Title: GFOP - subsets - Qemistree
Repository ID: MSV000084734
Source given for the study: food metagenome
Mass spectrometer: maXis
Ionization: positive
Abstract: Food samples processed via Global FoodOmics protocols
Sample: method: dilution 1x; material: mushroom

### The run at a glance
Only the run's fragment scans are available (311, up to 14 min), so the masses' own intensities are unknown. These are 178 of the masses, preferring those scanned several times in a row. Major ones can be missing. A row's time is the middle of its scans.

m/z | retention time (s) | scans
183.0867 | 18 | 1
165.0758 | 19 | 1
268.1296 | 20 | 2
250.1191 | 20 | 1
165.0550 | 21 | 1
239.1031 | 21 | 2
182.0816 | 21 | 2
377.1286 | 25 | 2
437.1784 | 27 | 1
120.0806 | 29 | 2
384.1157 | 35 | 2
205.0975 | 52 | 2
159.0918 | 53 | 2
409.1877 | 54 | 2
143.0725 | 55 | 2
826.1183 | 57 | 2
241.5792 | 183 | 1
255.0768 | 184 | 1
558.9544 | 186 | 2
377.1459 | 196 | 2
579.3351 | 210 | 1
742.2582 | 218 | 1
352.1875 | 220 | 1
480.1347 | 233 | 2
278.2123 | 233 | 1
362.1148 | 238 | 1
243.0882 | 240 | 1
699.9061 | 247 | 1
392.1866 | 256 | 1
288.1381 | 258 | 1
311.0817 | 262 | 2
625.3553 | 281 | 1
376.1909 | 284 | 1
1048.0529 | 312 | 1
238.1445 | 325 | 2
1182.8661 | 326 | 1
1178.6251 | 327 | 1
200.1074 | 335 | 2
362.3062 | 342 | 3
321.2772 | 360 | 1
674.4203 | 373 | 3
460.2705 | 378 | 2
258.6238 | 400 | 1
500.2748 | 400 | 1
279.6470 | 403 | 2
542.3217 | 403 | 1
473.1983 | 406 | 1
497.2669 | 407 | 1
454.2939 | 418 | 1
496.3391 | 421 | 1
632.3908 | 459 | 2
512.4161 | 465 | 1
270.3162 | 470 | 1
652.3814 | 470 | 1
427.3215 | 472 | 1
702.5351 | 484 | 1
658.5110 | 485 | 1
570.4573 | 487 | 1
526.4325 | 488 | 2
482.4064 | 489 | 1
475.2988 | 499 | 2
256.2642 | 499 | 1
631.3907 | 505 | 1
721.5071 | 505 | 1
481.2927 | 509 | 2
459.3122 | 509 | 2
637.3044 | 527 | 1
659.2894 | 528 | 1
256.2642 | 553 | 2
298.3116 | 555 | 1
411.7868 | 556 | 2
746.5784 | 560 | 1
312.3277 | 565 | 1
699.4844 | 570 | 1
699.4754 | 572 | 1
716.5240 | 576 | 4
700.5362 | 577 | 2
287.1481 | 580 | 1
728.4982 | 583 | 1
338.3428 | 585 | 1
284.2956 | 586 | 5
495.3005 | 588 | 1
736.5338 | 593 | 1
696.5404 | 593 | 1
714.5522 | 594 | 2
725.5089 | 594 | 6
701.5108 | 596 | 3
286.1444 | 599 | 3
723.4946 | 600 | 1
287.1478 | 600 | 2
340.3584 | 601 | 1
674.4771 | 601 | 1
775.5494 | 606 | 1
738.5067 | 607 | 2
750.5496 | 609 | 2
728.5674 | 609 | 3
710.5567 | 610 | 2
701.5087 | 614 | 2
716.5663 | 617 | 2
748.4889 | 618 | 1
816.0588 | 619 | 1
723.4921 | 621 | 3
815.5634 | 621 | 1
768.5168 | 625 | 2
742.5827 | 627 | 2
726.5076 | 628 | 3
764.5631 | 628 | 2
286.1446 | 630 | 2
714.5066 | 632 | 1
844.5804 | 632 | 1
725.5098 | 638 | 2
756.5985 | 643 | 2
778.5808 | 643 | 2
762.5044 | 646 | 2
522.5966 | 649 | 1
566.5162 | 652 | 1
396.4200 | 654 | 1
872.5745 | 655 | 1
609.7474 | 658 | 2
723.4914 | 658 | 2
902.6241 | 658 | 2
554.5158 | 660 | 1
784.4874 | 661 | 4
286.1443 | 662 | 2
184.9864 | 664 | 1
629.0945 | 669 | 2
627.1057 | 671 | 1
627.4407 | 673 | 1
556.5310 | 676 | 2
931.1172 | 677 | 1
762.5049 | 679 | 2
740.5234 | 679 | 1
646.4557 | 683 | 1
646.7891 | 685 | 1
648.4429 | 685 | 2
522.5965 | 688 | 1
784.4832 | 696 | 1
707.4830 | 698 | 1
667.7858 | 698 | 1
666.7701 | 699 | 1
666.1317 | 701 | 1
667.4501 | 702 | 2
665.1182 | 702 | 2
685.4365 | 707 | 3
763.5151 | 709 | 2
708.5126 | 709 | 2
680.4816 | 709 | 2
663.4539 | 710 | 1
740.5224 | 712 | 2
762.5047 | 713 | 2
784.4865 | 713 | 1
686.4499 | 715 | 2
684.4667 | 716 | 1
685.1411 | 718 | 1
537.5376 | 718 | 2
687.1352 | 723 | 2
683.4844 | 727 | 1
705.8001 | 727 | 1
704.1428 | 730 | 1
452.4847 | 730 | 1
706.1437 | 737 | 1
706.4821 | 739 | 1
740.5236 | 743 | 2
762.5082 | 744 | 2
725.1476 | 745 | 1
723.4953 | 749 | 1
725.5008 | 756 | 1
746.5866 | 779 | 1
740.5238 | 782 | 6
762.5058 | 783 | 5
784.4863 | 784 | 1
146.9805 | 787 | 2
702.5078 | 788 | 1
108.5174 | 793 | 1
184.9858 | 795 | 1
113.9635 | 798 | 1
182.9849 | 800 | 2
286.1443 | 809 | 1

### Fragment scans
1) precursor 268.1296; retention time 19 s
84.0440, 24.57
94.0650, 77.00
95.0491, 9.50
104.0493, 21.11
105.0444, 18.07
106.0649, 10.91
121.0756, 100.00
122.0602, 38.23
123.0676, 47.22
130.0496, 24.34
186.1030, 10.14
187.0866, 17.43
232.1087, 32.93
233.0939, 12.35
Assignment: Tentatively Agaritine, NC(CCC(=O)NNc1ccc(CO)cc1)C(=O)O (C12H17N3O4, [M+H]+). Class: Carboxylic acids and derivatives.
Peak assignments:
  m/z 84.0440 C4H6NO+ (loss of C8H12N2O3)
  m/z 94.0650 C6H8N+ (loss of C6H10N2O4)
  m/z 95.0491 C6H7O+ (loss of C6H11N3O3)
  m/z 104.0493 C7H6N+ (loss of C5H12N2O4)
  m/z 105.0444 C6H5N2+ (loss of C6H13NO4)
  m/z 106.0649 C7H8N+ (loss of C5H10N2O4)
  m/z 121.0756 C7H9N2+ (loss of C5H9NO4)
  m/z 122.0602 C7H8NO+ (loss of C5H10N2O3)
  m/z 123.0676 C7H9NO+•
  m/z 130.0496 C5H8NO3+ (loss of C7H10N2O)
  m/z 186.1030 C11H12N3+
  m/z 187.0866 C11H11N2O+
  m/z 232.1087 C12H14N3O2+ (loss of 2 H2O)
Structure candidates for C12H17N3O4 [M+H]+, most likely first:
  Agaritine, NC(CCC(=O)NNc1ccc(CO)cc1)C(=O)O (0.51)
  something else (0.49)

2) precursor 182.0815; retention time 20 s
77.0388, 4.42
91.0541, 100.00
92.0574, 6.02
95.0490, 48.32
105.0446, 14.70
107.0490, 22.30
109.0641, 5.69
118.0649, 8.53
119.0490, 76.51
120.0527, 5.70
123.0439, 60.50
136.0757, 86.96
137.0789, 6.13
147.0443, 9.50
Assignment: Tyrosine, C9H11NO3, [M+H]+, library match (level 2). SMILES NC(Cc1ccc(O)cc1)C(=O)O. (Organic acids and derivatives > Carboxylic acids and derivatives).
Peak assignments:
  m/z 77.0388 C6H5+ phenyl
  m/z 91.0541 C7H7+ benzyl/tropylium
  m/z 95.0490 C6H7O+ (piece *c1ccc(O)cc1)
  m/z 107.0490 C7H7O+ hydroxybenzyl
  m/z 109.0641 C7H9O+ (piece *Cc1ccc(O)cc1)
  m/z 118.0649 C8H8N+ (loss of CH2O2 + H2O)
  m/z 119.0490 C8H7O+ (loss of CH5NO2)
  m/z 123.0439 C7H7O2+ (loss of C2H5NO)
  m/z 136.0757 C8H10NO+ tyrosine immonium
  m/z 147.0443 C9H7O2+ (loss of H2O + NH3)

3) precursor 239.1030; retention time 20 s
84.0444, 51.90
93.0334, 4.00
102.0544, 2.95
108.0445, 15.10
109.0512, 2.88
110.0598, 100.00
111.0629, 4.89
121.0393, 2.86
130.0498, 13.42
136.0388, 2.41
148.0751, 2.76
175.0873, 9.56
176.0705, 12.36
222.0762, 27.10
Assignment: [M+H]+ of C11H14N2O4; a weak lead is gamma-Glutaminyl-4-hydroxybenzene, NC(CCC(=O)Nc1ccc(O)cc1)C(=O)O or something close to it. Class: Carboxylic acids and derivatives.
Peak assignments:
  m/z 84.0444 C4H6NO+ (loss of C7H9NO3)
  m/z 93.0334 C6H5O+ (loss of C5H10N2O3)
  m/z 108.0445 C6H6NO+ (loss of C5H9NO3)
  m/z 110.0598 C6H8NO+ (loss of C5H7NO3)
  m/z 130.0498 C5H8NO3+ (loss of C6H7NO)
  m/z 175.0873 C10H11N2O+ (loss of CH2O2 + H2O)
  m/z 176.0705 C10H10NO2+ (loss of CH5NO2)
  m/z 222.0762 C11H12NO4+ (loss of NH3)
Structure candidates for C11H14N2O4 [M+H]+, most likely first:
  gamma-Glutaminyl-4-hydroxybenzene, NC(CCC(=O)Nc1ccc(O)cc1)C(=O)O (0.42)
  2-amino-5-(2-hydroxyanilino)-5-oxopentanoic acid, NC(CCC(=O)Nc1ccccc1O)C(=O)O (0.07)
  something else (0.51)

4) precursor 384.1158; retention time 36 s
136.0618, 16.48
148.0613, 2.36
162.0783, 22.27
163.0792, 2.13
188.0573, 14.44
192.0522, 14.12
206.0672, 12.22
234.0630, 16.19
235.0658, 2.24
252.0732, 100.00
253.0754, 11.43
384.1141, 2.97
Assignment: Putatively S-N6-succinyladenosine (C14H17N5O8, [M+H]+): O=C(O)CC(Nc1ncnc2c1ncn2C1OC(CO)C(O)C1O)C(=O)O. (Purine nucleosides).
Peak assignments:
  m/z 136.0618 C5H6N5+ protonated adenine
  m/z 162.0783 C7H8N5+
  m/z 188.0573 C8H6N5O+ (loss of C6H12O7)
  m/z 192.0522 C7H6N5O2+ (loss of C7H12O6)
  m/z 206.0672 C8H8N5O2+ (loss of C6H10O6)
  m/z 234.0630 C9H8N5O3+ (loss of C5H10O5)
  m/z 252.0732 C9H10N5O4+ (piece *n1cnc2c(NC(CC(=O)O)C(=O)O)ncnc21)
  m/z 384.1141 C14H18N5O8+ precursor

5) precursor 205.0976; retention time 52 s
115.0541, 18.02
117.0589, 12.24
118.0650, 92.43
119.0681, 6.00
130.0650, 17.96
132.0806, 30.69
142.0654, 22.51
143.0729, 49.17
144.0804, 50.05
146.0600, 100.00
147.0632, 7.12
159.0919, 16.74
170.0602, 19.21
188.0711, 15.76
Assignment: Level 2: Tryptophan | C11H12N2O2 | [M+H]+ | NC(Cc1c[nH]c2ccccc12)C(=O)O. Compound class: Organoheterocyclic compounds > Indoles and derivatives.
Peak assignments:
  m/z 115.0541 C9H7+ (loss of C2H6N2O2)
  m/z 118.0650 C8H8N+ (piece *c1c[nH]c2ccccc12)
  m/z 130.0650 C9H8N+ indolylmethyl (quinolinium)
  m/z 132.0806 C9H10N+ (piece *Cc1c[nH]c2ccccc12)
  m/z 142.0654 C10H8N+ (loss of CH5NO2)
  m/z 143.0729 C10H9N+•
  m/z 144.0804 C10H10N+ (loss of CH3NO2)
  m/z 146.0600 C9H8NO+ (loss of C2H5NO)
  m/z 159.0919 C10H11N2+ tryptophan immonium
  m/z 170.0602 C11H8NO+ (loss of H2O + NH3)
  m/z 188.0711 C11H10NO2+ (loss of NH3)

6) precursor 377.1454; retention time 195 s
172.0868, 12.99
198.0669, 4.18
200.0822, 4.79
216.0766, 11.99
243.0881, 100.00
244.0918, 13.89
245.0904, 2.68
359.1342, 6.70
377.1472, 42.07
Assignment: Putatively Riboflavin (C17H20N4O6, [M+H]+): Cc1cc2nc3c(=O)[nH]c(=O)nc-3n(CC(O)C(O)C(O)CO)c2cc1C. Compound class: Organoheterocyclic compounds / Pteridines and derivatives.
Peak assignments:
  m/z 172.0868 C10H10N3+
  m/z 198.0669 C11H8N3O+ (loss of C6H13NO5)
  m/z 200.0822 C11H10N3O+ (loss of C6H11NO5)
  m/z 243.0881 C12H11N4O2+ (piece *n1c2nc(=O)[nH]c(=O)c-2nc2cc(C)c(C)cc21)
  m/z 359.1342 C17H19N4O5+ (loss of H2O)
  m/z 377.1472 C17H21N4O6+ precursor

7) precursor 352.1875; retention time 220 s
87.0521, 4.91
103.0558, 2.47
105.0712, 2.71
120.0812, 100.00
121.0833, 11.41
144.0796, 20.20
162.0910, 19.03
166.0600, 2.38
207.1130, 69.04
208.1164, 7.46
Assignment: [M+H]+ of C17H25N3O5; probably Ser-Phe-Val, CC(C)C(NC(=O)C(Cc1ccccc1)NC(=O)C(N)CO)C(=O)O or a near isomer. Class: Carboxylic acids and derivatives.
Peak assignments:
  m/z 120.0812 C8H10N+
  m/z 162.0910 C10H12NO+ (loss of C7H14N2O4)
  m/z 207.1130 C11H15N2O2+ (loss of C6H11NO3)

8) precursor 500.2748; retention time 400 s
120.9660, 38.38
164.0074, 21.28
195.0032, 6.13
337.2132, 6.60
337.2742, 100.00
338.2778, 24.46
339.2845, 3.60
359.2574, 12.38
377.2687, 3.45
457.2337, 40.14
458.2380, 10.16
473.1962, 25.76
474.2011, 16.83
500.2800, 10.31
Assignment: Lipid LPE 18:2 (C23H44NO7P, [M+Na]+); chains and positions are not fixed.
Peak assignments:
  m/z 195.0032 C3H9NaO6P+
  m/z 337.2742 C21H37O3+ (loss of C2H7NNaO4P)
  m/z 359.2574 C21H36NaO3+ (loss of C2H8NO4P)
  m/z 457.2337 C21H39NaO7P+ (loss of C2H5N)
  m/z 500.2800 C23H44NNaO7P+ precursor

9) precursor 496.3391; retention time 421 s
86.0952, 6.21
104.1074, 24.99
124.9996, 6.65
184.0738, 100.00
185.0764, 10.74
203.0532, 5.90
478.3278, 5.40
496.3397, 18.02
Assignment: Fragments are those of a lysophosphatidylcholine. Mass fits LPC 16:0, C24H50NO7P, as [M+H]+. The spectrum gives chain length, not branching or attachment site.
Peak assignments:
  m/z 104.1074 C5H14NO+
  m/z 124.9996 C2H6O4P+
  m/z 184.0738 C5H15NO4P+
  m/z 478.3278 C24H49NO6P+ (loss of H2O)
  m/z 496.3397 C24H51NO7P+ precursor

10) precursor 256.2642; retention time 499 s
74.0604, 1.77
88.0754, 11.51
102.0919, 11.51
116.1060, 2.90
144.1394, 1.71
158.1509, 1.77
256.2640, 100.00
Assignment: [M+H]+ of C16H33NO; probably Palmitamide, CCCCCCCCCCCCCCCC(N)=O or a near isomer. Class: Fatty Acyls.
Peak assignments:
  m/z 74.0604 C3H8NO+ (loss of C13H26)
  m/z 88.0754 C4H10NO+ (loss of C12H24)
  m/z 102.0919 C5H12NO+ (loss of C11H22)
  m/z 256.2640 C16H34NO+ precursor

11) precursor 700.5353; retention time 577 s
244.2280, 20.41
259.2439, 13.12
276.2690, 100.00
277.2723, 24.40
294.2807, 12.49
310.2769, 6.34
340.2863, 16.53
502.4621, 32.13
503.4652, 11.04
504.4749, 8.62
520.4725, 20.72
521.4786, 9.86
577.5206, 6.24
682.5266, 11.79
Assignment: Lipid HexCer 33:2;O3 (C39H73NO9, [M+H]+); chains and positions are not fixed.
Peak assignments:
  m/z 244.2280 C14H30NO2+
  m/z 276.2690 C19H34N+
  m/z 294.2807 C19H36NO+
  m/z 340.2863 C20H38NO3+
  m/z 502.4621 C33H60NO2+ (loss of C6H14O7)
  m/z 520.4725 C33H62NO3+ (loss of C6H12O6)
  m/z 577.5206 C37H69O4+ (loss of C2H5NO5)
  m/z 682.5266 C39H72NO8+ (loss of H2O)

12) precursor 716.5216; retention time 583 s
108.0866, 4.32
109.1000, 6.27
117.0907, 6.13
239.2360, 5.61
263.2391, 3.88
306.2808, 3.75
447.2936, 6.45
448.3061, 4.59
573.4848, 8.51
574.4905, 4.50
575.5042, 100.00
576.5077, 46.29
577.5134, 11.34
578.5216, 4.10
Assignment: Fragments are those of a phosphatidylethanolamine. Mass fits PE 34:2, C39H74NO8P, as [M+H]+.
Peak assignments:
  m/z 117.0907 C6H13O2+
  m/z 239.2360 C16H31O+
  m/z 575.5042 C37H67O4+ (loss of C2H8NO4P)

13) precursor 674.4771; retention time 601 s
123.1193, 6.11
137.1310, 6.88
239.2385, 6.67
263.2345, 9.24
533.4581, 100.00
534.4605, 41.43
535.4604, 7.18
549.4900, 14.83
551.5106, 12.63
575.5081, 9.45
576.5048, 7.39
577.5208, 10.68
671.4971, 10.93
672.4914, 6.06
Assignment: Fragments are those of a phosphatidylethanolamine. Mass fits PE 31:2, C36H68NO8P, as [M+H]+. Sum composition; the individual chains are not resolved.
Peak assignments:
  m/z 533.4581 C34H61O4+ (loss of C2H8NO4P)
  m/z 549.4900 C35H65O4+ (loss of CH4NO4P)

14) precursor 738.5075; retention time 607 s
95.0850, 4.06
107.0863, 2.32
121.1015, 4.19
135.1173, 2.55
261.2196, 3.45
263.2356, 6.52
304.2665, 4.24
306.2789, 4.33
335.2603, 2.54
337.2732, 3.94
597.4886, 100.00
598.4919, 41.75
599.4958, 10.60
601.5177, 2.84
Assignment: PE 36:5, C41H72NO8P, [M+H]+; phosphatidylethanolamine by its class-specific fragments.
Peak assignments:
  m/z 95.0850 C7H11+
  m/z 121.1015 C9H13+
  m/z 306.2789 C20H36NO+
  m/z 597.4886 C39H65O4+ (loss of C2H8NO4P)

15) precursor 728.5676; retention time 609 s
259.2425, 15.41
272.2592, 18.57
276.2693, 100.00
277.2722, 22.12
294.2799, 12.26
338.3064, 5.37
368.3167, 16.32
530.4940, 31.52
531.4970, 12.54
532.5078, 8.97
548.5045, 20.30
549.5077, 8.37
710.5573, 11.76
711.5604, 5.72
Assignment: Lipid HexCer 35:2;O3 (C41H77NO9, [M+H]+); chains and positions are not fixed.
Peak assignments:
  m/z 259.2425 C19H31+
  m/z 272.2592 C16H34NO2+
  m/z 276.2693 C19H34N+
  m/z 294.2799 C19H36NO+
  m/z 338.3064 C21H40NO2+
  m/z 368.3167 C22H42NO3+
  m/z 530.4940 C35H64NO2+ (loss of C6H14O7)
  m/z 532.5078 C35H66NO2+ (loss of C6H12O7)
  m/z 548.5045 C35H66NO3+ (loss of C6H12O6)
  m/z 710.5573 C41H76NO8+ (loss of H2O)

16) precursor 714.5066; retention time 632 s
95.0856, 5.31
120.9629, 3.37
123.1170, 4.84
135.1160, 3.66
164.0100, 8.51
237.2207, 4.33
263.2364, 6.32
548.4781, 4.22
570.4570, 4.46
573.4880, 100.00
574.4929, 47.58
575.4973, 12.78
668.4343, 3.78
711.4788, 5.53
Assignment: Lipid: PE 34:3 (C39H72NO8P, [M+H]+).
Peak assignments:
  m/z 95.0856 C7H11+
  m/z 123.1170 C9H15+
  m/z 164.0100 C4H7NO4P+
  m/z 237.2207 C16H29O+
  m/z 263.2364 C18H31O+
  m/z 548.4781 C31H67NO4P+ (loss of C8H6O4)
  m/z 573.4880 C37H65O4+ (loss of C2H8NO4P)

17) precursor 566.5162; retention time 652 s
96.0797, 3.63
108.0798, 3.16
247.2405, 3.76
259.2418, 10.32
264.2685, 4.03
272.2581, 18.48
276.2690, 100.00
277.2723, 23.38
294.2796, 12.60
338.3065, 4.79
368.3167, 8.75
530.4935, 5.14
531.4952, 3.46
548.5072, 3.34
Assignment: Probably Cer 35:2;O3, C35H67NO4, as [M+H]+.
Peak assignments:
  m/z 259.2418 C19H31+
  m/z 264.2685 C18H34N+
  m/z 272.2581 C16H34NO2+
  m/z 276.2690 C19H34N+
  m/z 294.2796 C19H36NO+
  m/z 338.3065 C21H40NO2+
  m/z 368.3167 C22H42NO3+ (loss of C13H26O)
  m/z 530.4935 C35H64NO2+ (loss of 2 H2O)

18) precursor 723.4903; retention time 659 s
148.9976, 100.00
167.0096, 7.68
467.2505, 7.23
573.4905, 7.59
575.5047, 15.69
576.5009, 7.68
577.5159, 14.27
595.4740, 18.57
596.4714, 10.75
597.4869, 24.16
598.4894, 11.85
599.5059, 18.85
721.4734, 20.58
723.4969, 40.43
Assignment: [M+Na]+ of C39H73O8P; a weak lead is CCCCCC=CCC=CCCCCCCCC(=O)OCC(COP(=O)(O)OCC)OC(=O)CCCCCCCCCCCCCCC or something close to it. Class: Glycerophospholipids.
Peak assignments:
  m/z 148.9976 C2H7NaO4P+
  m/z 573.4905 C37H65O4+
  m/z 575.5047 C37H67O4+ (loss of C2H6NaO4P)
  m/z 577.5159 C35H70NaO4+ (loss of C4H3O4P)
  m/z 723.4969 C39H73NaO8P+ precursor

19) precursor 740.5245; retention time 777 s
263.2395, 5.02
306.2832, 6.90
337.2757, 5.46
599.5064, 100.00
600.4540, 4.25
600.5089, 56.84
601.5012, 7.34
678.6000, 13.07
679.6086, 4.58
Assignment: PE 36:4, C41H74NO8P, [M+H]+; phosphatidylethanolamine by its class-specific fragments. Sum composition; the individual chains are not resolved.
Peak assignments:
  m/z 599.5064 C39H67O4+ (loss of C2H8NO4P)
  m/z 600.5089 C39H68O4+•

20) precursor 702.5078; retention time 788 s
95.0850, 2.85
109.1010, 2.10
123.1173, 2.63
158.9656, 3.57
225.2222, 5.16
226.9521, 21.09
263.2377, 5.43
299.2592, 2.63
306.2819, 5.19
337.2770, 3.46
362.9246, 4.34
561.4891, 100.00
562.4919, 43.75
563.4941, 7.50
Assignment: [M+H]+ of PE 33:2, C38H72NO8P (rule-based lipid annotation).
Peak assignments:
  m/z 225.2222 C15H29O+
  m/z 263.2377 C18H31O+
  m/z 561.4891 C36H65O4+ (loss of C2H8NO4P)

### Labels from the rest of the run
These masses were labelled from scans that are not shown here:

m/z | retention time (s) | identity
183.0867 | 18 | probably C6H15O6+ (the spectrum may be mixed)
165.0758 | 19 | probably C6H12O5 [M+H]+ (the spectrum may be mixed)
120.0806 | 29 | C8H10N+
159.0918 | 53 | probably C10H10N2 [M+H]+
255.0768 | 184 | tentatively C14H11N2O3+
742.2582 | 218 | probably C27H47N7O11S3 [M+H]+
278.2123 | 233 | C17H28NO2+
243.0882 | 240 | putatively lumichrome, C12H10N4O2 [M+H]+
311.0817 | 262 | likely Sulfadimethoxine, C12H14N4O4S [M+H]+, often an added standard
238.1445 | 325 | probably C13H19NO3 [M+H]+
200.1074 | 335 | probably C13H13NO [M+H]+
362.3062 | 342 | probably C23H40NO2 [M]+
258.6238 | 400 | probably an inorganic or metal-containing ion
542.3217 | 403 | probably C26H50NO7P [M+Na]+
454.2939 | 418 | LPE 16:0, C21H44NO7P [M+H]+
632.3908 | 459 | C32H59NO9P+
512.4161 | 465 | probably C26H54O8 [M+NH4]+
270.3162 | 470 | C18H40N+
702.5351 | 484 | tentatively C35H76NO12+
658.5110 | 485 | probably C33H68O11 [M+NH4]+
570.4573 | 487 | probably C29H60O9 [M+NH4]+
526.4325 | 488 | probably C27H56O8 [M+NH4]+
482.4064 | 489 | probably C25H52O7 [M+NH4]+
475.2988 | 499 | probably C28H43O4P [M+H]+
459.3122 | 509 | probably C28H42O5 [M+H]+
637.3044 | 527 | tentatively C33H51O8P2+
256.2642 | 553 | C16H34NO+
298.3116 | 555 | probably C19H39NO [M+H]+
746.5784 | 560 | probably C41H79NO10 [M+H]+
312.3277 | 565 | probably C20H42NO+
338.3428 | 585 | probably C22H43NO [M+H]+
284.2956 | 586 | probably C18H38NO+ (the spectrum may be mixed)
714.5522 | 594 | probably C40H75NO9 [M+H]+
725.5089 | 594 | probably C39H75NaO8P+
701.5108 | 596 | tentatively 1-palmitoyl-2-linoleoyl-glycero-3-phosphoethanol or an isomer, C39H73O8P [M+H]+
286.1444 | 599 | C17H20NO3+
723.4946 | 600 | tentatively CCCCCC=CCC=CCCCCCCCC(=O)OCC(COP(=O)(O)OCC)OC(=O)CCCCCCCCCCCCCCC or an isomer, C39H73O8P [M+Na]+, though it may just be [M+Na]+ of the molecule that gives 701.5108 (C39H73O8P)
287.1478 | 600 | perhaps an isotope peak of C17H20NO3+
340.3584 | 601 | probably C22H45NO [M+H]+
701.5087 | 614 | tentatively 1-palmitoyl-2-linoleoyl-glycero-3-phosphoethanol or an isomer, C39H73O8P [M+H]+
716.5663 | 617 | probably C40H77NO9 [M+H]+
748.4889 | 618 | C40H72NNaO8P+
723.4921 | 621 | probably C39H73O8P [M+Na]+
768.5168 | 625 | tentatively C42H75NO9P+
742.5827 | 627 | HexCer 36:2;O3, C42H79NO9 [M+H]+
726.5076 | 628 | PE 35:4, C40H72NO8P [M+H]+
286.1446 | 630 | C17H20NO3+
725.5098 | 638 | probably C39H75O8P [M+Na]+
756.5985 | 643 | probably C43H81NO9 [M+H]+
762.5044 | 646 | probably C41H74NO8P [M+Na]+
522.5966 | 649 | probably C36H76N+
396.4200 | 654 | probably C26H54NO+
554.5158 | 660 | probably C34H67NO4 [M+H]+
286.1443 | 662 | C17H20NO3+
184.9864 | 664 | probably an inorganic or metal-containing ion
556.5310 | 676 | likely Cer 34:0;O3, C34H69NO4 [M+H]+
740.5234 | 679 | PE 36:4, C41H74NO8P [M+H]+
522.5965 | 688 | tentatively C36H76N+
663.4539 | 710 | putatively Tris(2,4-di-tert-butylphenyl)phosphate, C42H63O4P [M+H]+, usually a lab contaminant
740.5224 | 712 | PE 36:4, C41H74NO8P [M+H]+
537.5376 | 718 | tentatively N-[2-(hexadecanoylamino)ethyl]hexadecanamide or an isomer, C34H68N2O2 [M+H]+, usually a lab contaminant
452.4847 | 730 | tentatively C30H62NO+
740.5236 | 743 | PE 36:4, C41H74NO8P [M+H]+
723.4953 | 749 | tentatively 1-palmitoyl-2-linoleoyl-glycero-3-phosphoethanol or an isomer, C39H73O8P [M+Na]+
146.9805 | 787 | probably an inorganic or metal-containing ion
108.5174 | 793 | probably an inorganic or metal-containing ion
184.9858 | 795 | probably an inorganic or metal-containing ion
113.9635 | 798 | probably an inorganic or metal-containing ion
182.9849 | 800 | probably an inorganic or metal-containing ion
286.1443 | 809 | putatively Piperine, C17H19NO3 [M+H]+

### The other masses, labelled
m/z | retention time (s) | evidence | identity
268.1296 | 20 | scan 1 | tentatively Agaritine, C12H17N3O4 [M+H]+
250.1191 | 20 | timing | probably [M+H-H2O]+ of the molecule that gives 268.1296 (tentatively Agaritine)
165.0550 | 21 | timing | probably [M+H-NH3]+ of the molecule that gives 182.0816 (putatively Tyrosine)
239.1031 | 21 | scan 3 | tentatively gamma-Glutaminyl-4-hydroxybenzene or an isomer, C11H14N2O4 [M+H]+
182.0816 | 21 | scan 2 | putatively Tyrosine, C9H11NO3 [M+H]+
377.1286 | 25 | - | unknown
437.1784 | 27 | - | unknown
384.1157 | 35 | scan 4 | putatively S-N6-succinyladenosine, C14H17N5O8 [M+H]+
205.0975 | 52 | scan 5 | putatively Tryptophan, C11H12N2O2 [M+H]+
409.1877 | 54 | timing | probably [2M+H]+ of the molecule that gives 205.0975 (putatively Tryptophan)
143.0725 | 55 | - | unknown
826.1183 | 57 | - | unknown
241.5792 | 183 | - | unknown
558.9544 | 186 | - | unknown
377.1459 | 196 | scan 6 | putatively Riboflavin, C17H20N4O6 [M+H]+
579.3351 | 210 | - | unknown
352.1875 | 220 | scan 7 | likely Ser-Phe-Val or an isomer, C17H25N3O5 [M+H]+
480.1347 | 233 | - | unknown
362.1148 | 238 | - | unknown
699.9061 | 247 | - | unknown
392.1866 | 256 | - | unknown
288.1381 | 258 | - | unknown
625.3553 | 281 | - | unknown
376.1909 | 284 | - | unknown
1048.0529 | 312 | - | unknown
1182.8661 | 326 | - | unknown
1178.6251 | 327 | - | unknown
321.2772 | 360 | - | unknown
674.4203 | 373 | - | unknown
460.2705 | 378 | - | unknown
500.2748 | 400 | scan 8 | LPE 18:2, C23H44NO7P [M+Na]+
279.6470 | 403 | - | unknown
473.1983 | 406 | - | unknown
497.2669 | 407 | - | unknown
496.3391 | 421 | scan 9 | LPC 16:0, C24H50NO7P [M+H]+
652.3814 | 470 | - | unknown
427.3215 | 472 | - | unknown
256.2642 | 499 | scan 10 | likely Palmitamide or an isomer, C16H33NO [M+H]+, usually a lab contaminant
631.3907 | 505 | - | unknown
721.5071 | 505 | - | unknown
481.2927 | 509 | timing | probably [M+Na]+ of the molecule that gives 459.3122 (C28H42O5)
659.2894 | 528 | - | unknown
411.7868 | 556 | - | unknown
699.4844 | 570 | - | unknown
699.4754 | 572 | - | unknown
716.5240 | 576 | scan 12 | PE 34:2, C39H74NO8P [M+H]+
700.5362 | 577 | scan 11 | HexCer 33:2;O3, C39H73NO9 [M+H]+
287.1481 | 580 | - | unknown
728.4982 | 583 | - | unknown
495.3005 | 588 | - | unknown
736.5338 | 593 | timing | probably [M+Na]+ of the molecule that gives 714.5522 (C40H75NO9)
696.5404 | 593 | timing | probably [M+H-H2O]+ of the molecule that gives 714.5522 (C40H75NO9)
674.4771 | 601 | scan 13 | PE 31:2, C36H68NO8P [M+H]+
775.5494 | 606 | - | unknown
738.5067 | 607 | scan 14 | PE 36:5, C41H72NO8P [M+H]+
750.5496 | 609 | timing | probably [M+Na]+ of the molecule that gives 728.5674 (HexCer 35:2;O3)
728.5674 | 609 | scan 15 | HexCer 35:2;O3, C41H77NO9 [M+H]+
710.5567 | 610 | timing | probably [M+H-H2O]+ of the molecule that gives 728.5674 (HexCer 35:2;O3)
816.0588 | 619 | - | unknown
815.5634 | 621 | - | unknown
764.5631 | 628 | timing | probably [M+Na]+ of the molecule that gives 742.5827 (HexCer 36:2;O3)
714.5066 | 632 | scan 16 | PE 34:3, C39H72NO8P [M+H]+
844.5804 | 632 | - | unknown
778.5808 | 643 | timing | probably [M+Na]+ of the molecule that gives 756.5985 (C43H81NO9)
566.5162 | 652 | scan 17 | likely Cer 35:2;O3, C35H67NO4 [M+H]+
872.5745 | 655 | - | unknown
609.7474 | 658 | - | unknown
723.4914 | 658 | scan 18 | tentatively CCCCCC=CCC=CCCCCCCCC(=O)OCC(COP(=O)(O)OCC)OC(=O)CCCCCCCCCCCCCCC or an isomer, C39H73O8P [M+Na]+
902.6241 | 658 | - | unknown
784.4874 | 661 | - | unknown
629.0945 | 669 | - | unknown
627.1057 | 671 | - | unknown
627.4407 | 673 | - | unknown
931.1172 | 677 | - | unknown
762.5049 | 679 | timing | probably [M+Na]+ of the molecule that gives 740.5234 (PE 36:4)
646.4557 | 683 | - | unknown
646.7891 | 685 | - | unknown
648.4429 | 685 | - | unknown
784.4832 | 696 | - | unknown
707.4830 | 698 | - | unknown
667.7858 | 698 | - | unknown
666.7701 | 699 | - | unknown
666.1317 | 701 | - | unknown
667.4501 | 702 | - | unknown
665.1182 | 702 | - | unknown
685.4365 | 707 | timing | probably [M+Na]+ of the molecule that gives 663.4539 (putatively Tris(2,4-di-tert-butylphenyl)phosphate), usually a lab contaminant
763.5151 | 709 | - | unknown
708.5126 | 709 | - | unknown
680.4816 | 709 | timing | probably [M+NH4]+ of the molecule that gives 663.4539 (putatively Tris(2,4-di-tert-butylphenyl)phosphate), usually a lab contaminant
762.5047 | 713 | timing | probably [M+Na]+ of the molecule that gives 740.5224 (PE 36:4)
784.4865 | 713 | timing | probably [M+2Na-H]+ of the molecule that gives 740.5224 (PE 36:4)
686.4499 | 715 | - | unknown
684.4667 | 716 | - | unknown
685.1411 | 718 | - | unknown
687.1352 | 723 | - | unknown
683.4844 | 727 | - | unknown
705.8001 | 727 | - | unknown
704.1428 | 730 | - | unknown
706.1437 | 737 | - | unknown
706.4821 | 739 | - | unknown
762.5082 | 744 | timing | probably [M+Na]+ of the molecule that gives 740.5236 (PE 36:4)
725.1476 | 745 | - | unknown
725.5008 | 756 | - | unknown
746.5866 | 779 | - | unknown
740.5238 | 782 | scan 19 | PE 36:4, C41H74NO8P [M+H]+
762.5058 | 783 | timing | probably [M+Na]+ of the molecule that gives 740.5238 (PE 36:4)
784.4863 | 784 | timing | probably [M+2Na-H]+ of the molecule that gives 740.5238 (PE 36:4)
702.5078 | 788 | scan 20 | PE 33:2, C38H72NO8P [M+H]+

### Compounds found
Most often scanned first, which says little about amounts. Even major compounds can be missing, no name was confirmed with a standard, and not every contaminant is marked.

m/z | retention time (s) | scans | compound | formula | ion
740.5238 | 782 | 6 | PE 36:4 | C41H74NO8P | [M+H]+
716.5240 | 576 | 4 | PE 34:2 | C39H74NO8P | [M+H]+
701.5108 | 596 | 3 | tentatively 1-palmitoyl-2-linoleoyl-glycero-3-phosphoethanol or an isomer | C39H73O8P | [M+H]+
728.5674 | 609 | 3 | HexCer 35:2;O3 | C41H77NO9 | [M+H]+
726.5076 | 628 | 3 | PE 35:4 | C40H72NO8P | [M+H]+
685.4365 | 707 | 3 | putatively Tris(2,4-di-tert-butylphenyl)phosphate, usually a lab contaminant | C42H63O4P | probably [M+Na]+
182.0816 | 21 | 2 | putatively Tyrosine | C9H11NO3 | [M+H]+
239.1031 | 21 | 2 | tentatively gamma-Glutaminyl-4-hydroxybenzene or an isomer | C11H14N2O4 | [M+H]+
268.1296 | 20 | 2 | tentatively Agaritine | C12H17N3O4 | [M+H]+
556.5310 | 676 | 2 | likely Cer 34:0;O3 | C34H69NO4 | [M+H]+
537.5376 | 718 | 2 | tentatively N-[2-(hexadecanoylamino)ethyl]hexadecanamide or an isomer, usually a lab contaminant | C34H68N2O2 | [M+H]+
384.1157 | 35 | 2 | putatively S-N6-succinyladenosine | C14H17N5O8 | [M+H]+
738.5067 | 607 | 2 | PE 36:5 | C41H72NO8P | [M+H]+
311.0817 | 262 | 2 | likely Sulfadimethoxine, often an added standard | C12H14N4O4S | [M+H]+
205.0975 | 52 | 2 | putatively Tryptophan | C11H12N2O2 | [M+H]+
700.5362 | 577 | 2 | HexCer 33:2;O3 | C39H73NO9 | [M+H]+
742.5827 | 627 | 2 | HexCer 36:2;O3 | C42H79NO9 | [M+H]+
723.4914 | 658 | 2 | tentatively CCCCCC=CCC=CCCCCCCCC(=O)OCC(COP(=O)(O)OCC)OC(=O)CCCCCCCCCCCCCCC or an isomer | C39H73O8P | [M+Na]+
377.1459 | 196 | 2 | putatively Riboflavin | C17H20N4O6 | [M+H]+
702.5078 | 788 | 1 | PE 33:2 | C38H72NO8P | [M+H]+
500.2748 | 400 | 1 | LPE 18:2 | C23H44NO7P | [M+Na]+
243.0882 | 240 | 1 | putatively lumichrome | C12H10N4O2 | [M+H]+
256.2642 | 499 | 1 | likely Palmitamide or an isomer, usually a lab contaminant | C16H33NO | [M+H]+
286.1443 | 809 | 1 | putatively Piperine | C17H19NO3 | [M+H]+
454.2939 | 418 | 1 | LPE 16:0 | C21H44NO7P | [M+H]+
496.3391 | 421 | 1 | LPC 16:0 | C24H50NO7P | [M+H]+
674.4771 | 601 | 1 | PE 31:2 | C36H68NO8P | [M+H]+
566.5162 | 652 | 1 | likely Cer 35:2;O3 | C35H67NO4 | [M+H]+
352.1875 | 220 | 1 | likely Ser-Phe-Val or an isomer | C17H25N3O5 | [M+H]+
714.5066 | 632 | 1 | PE 34:3 | C39H72NO8P | [M+H]+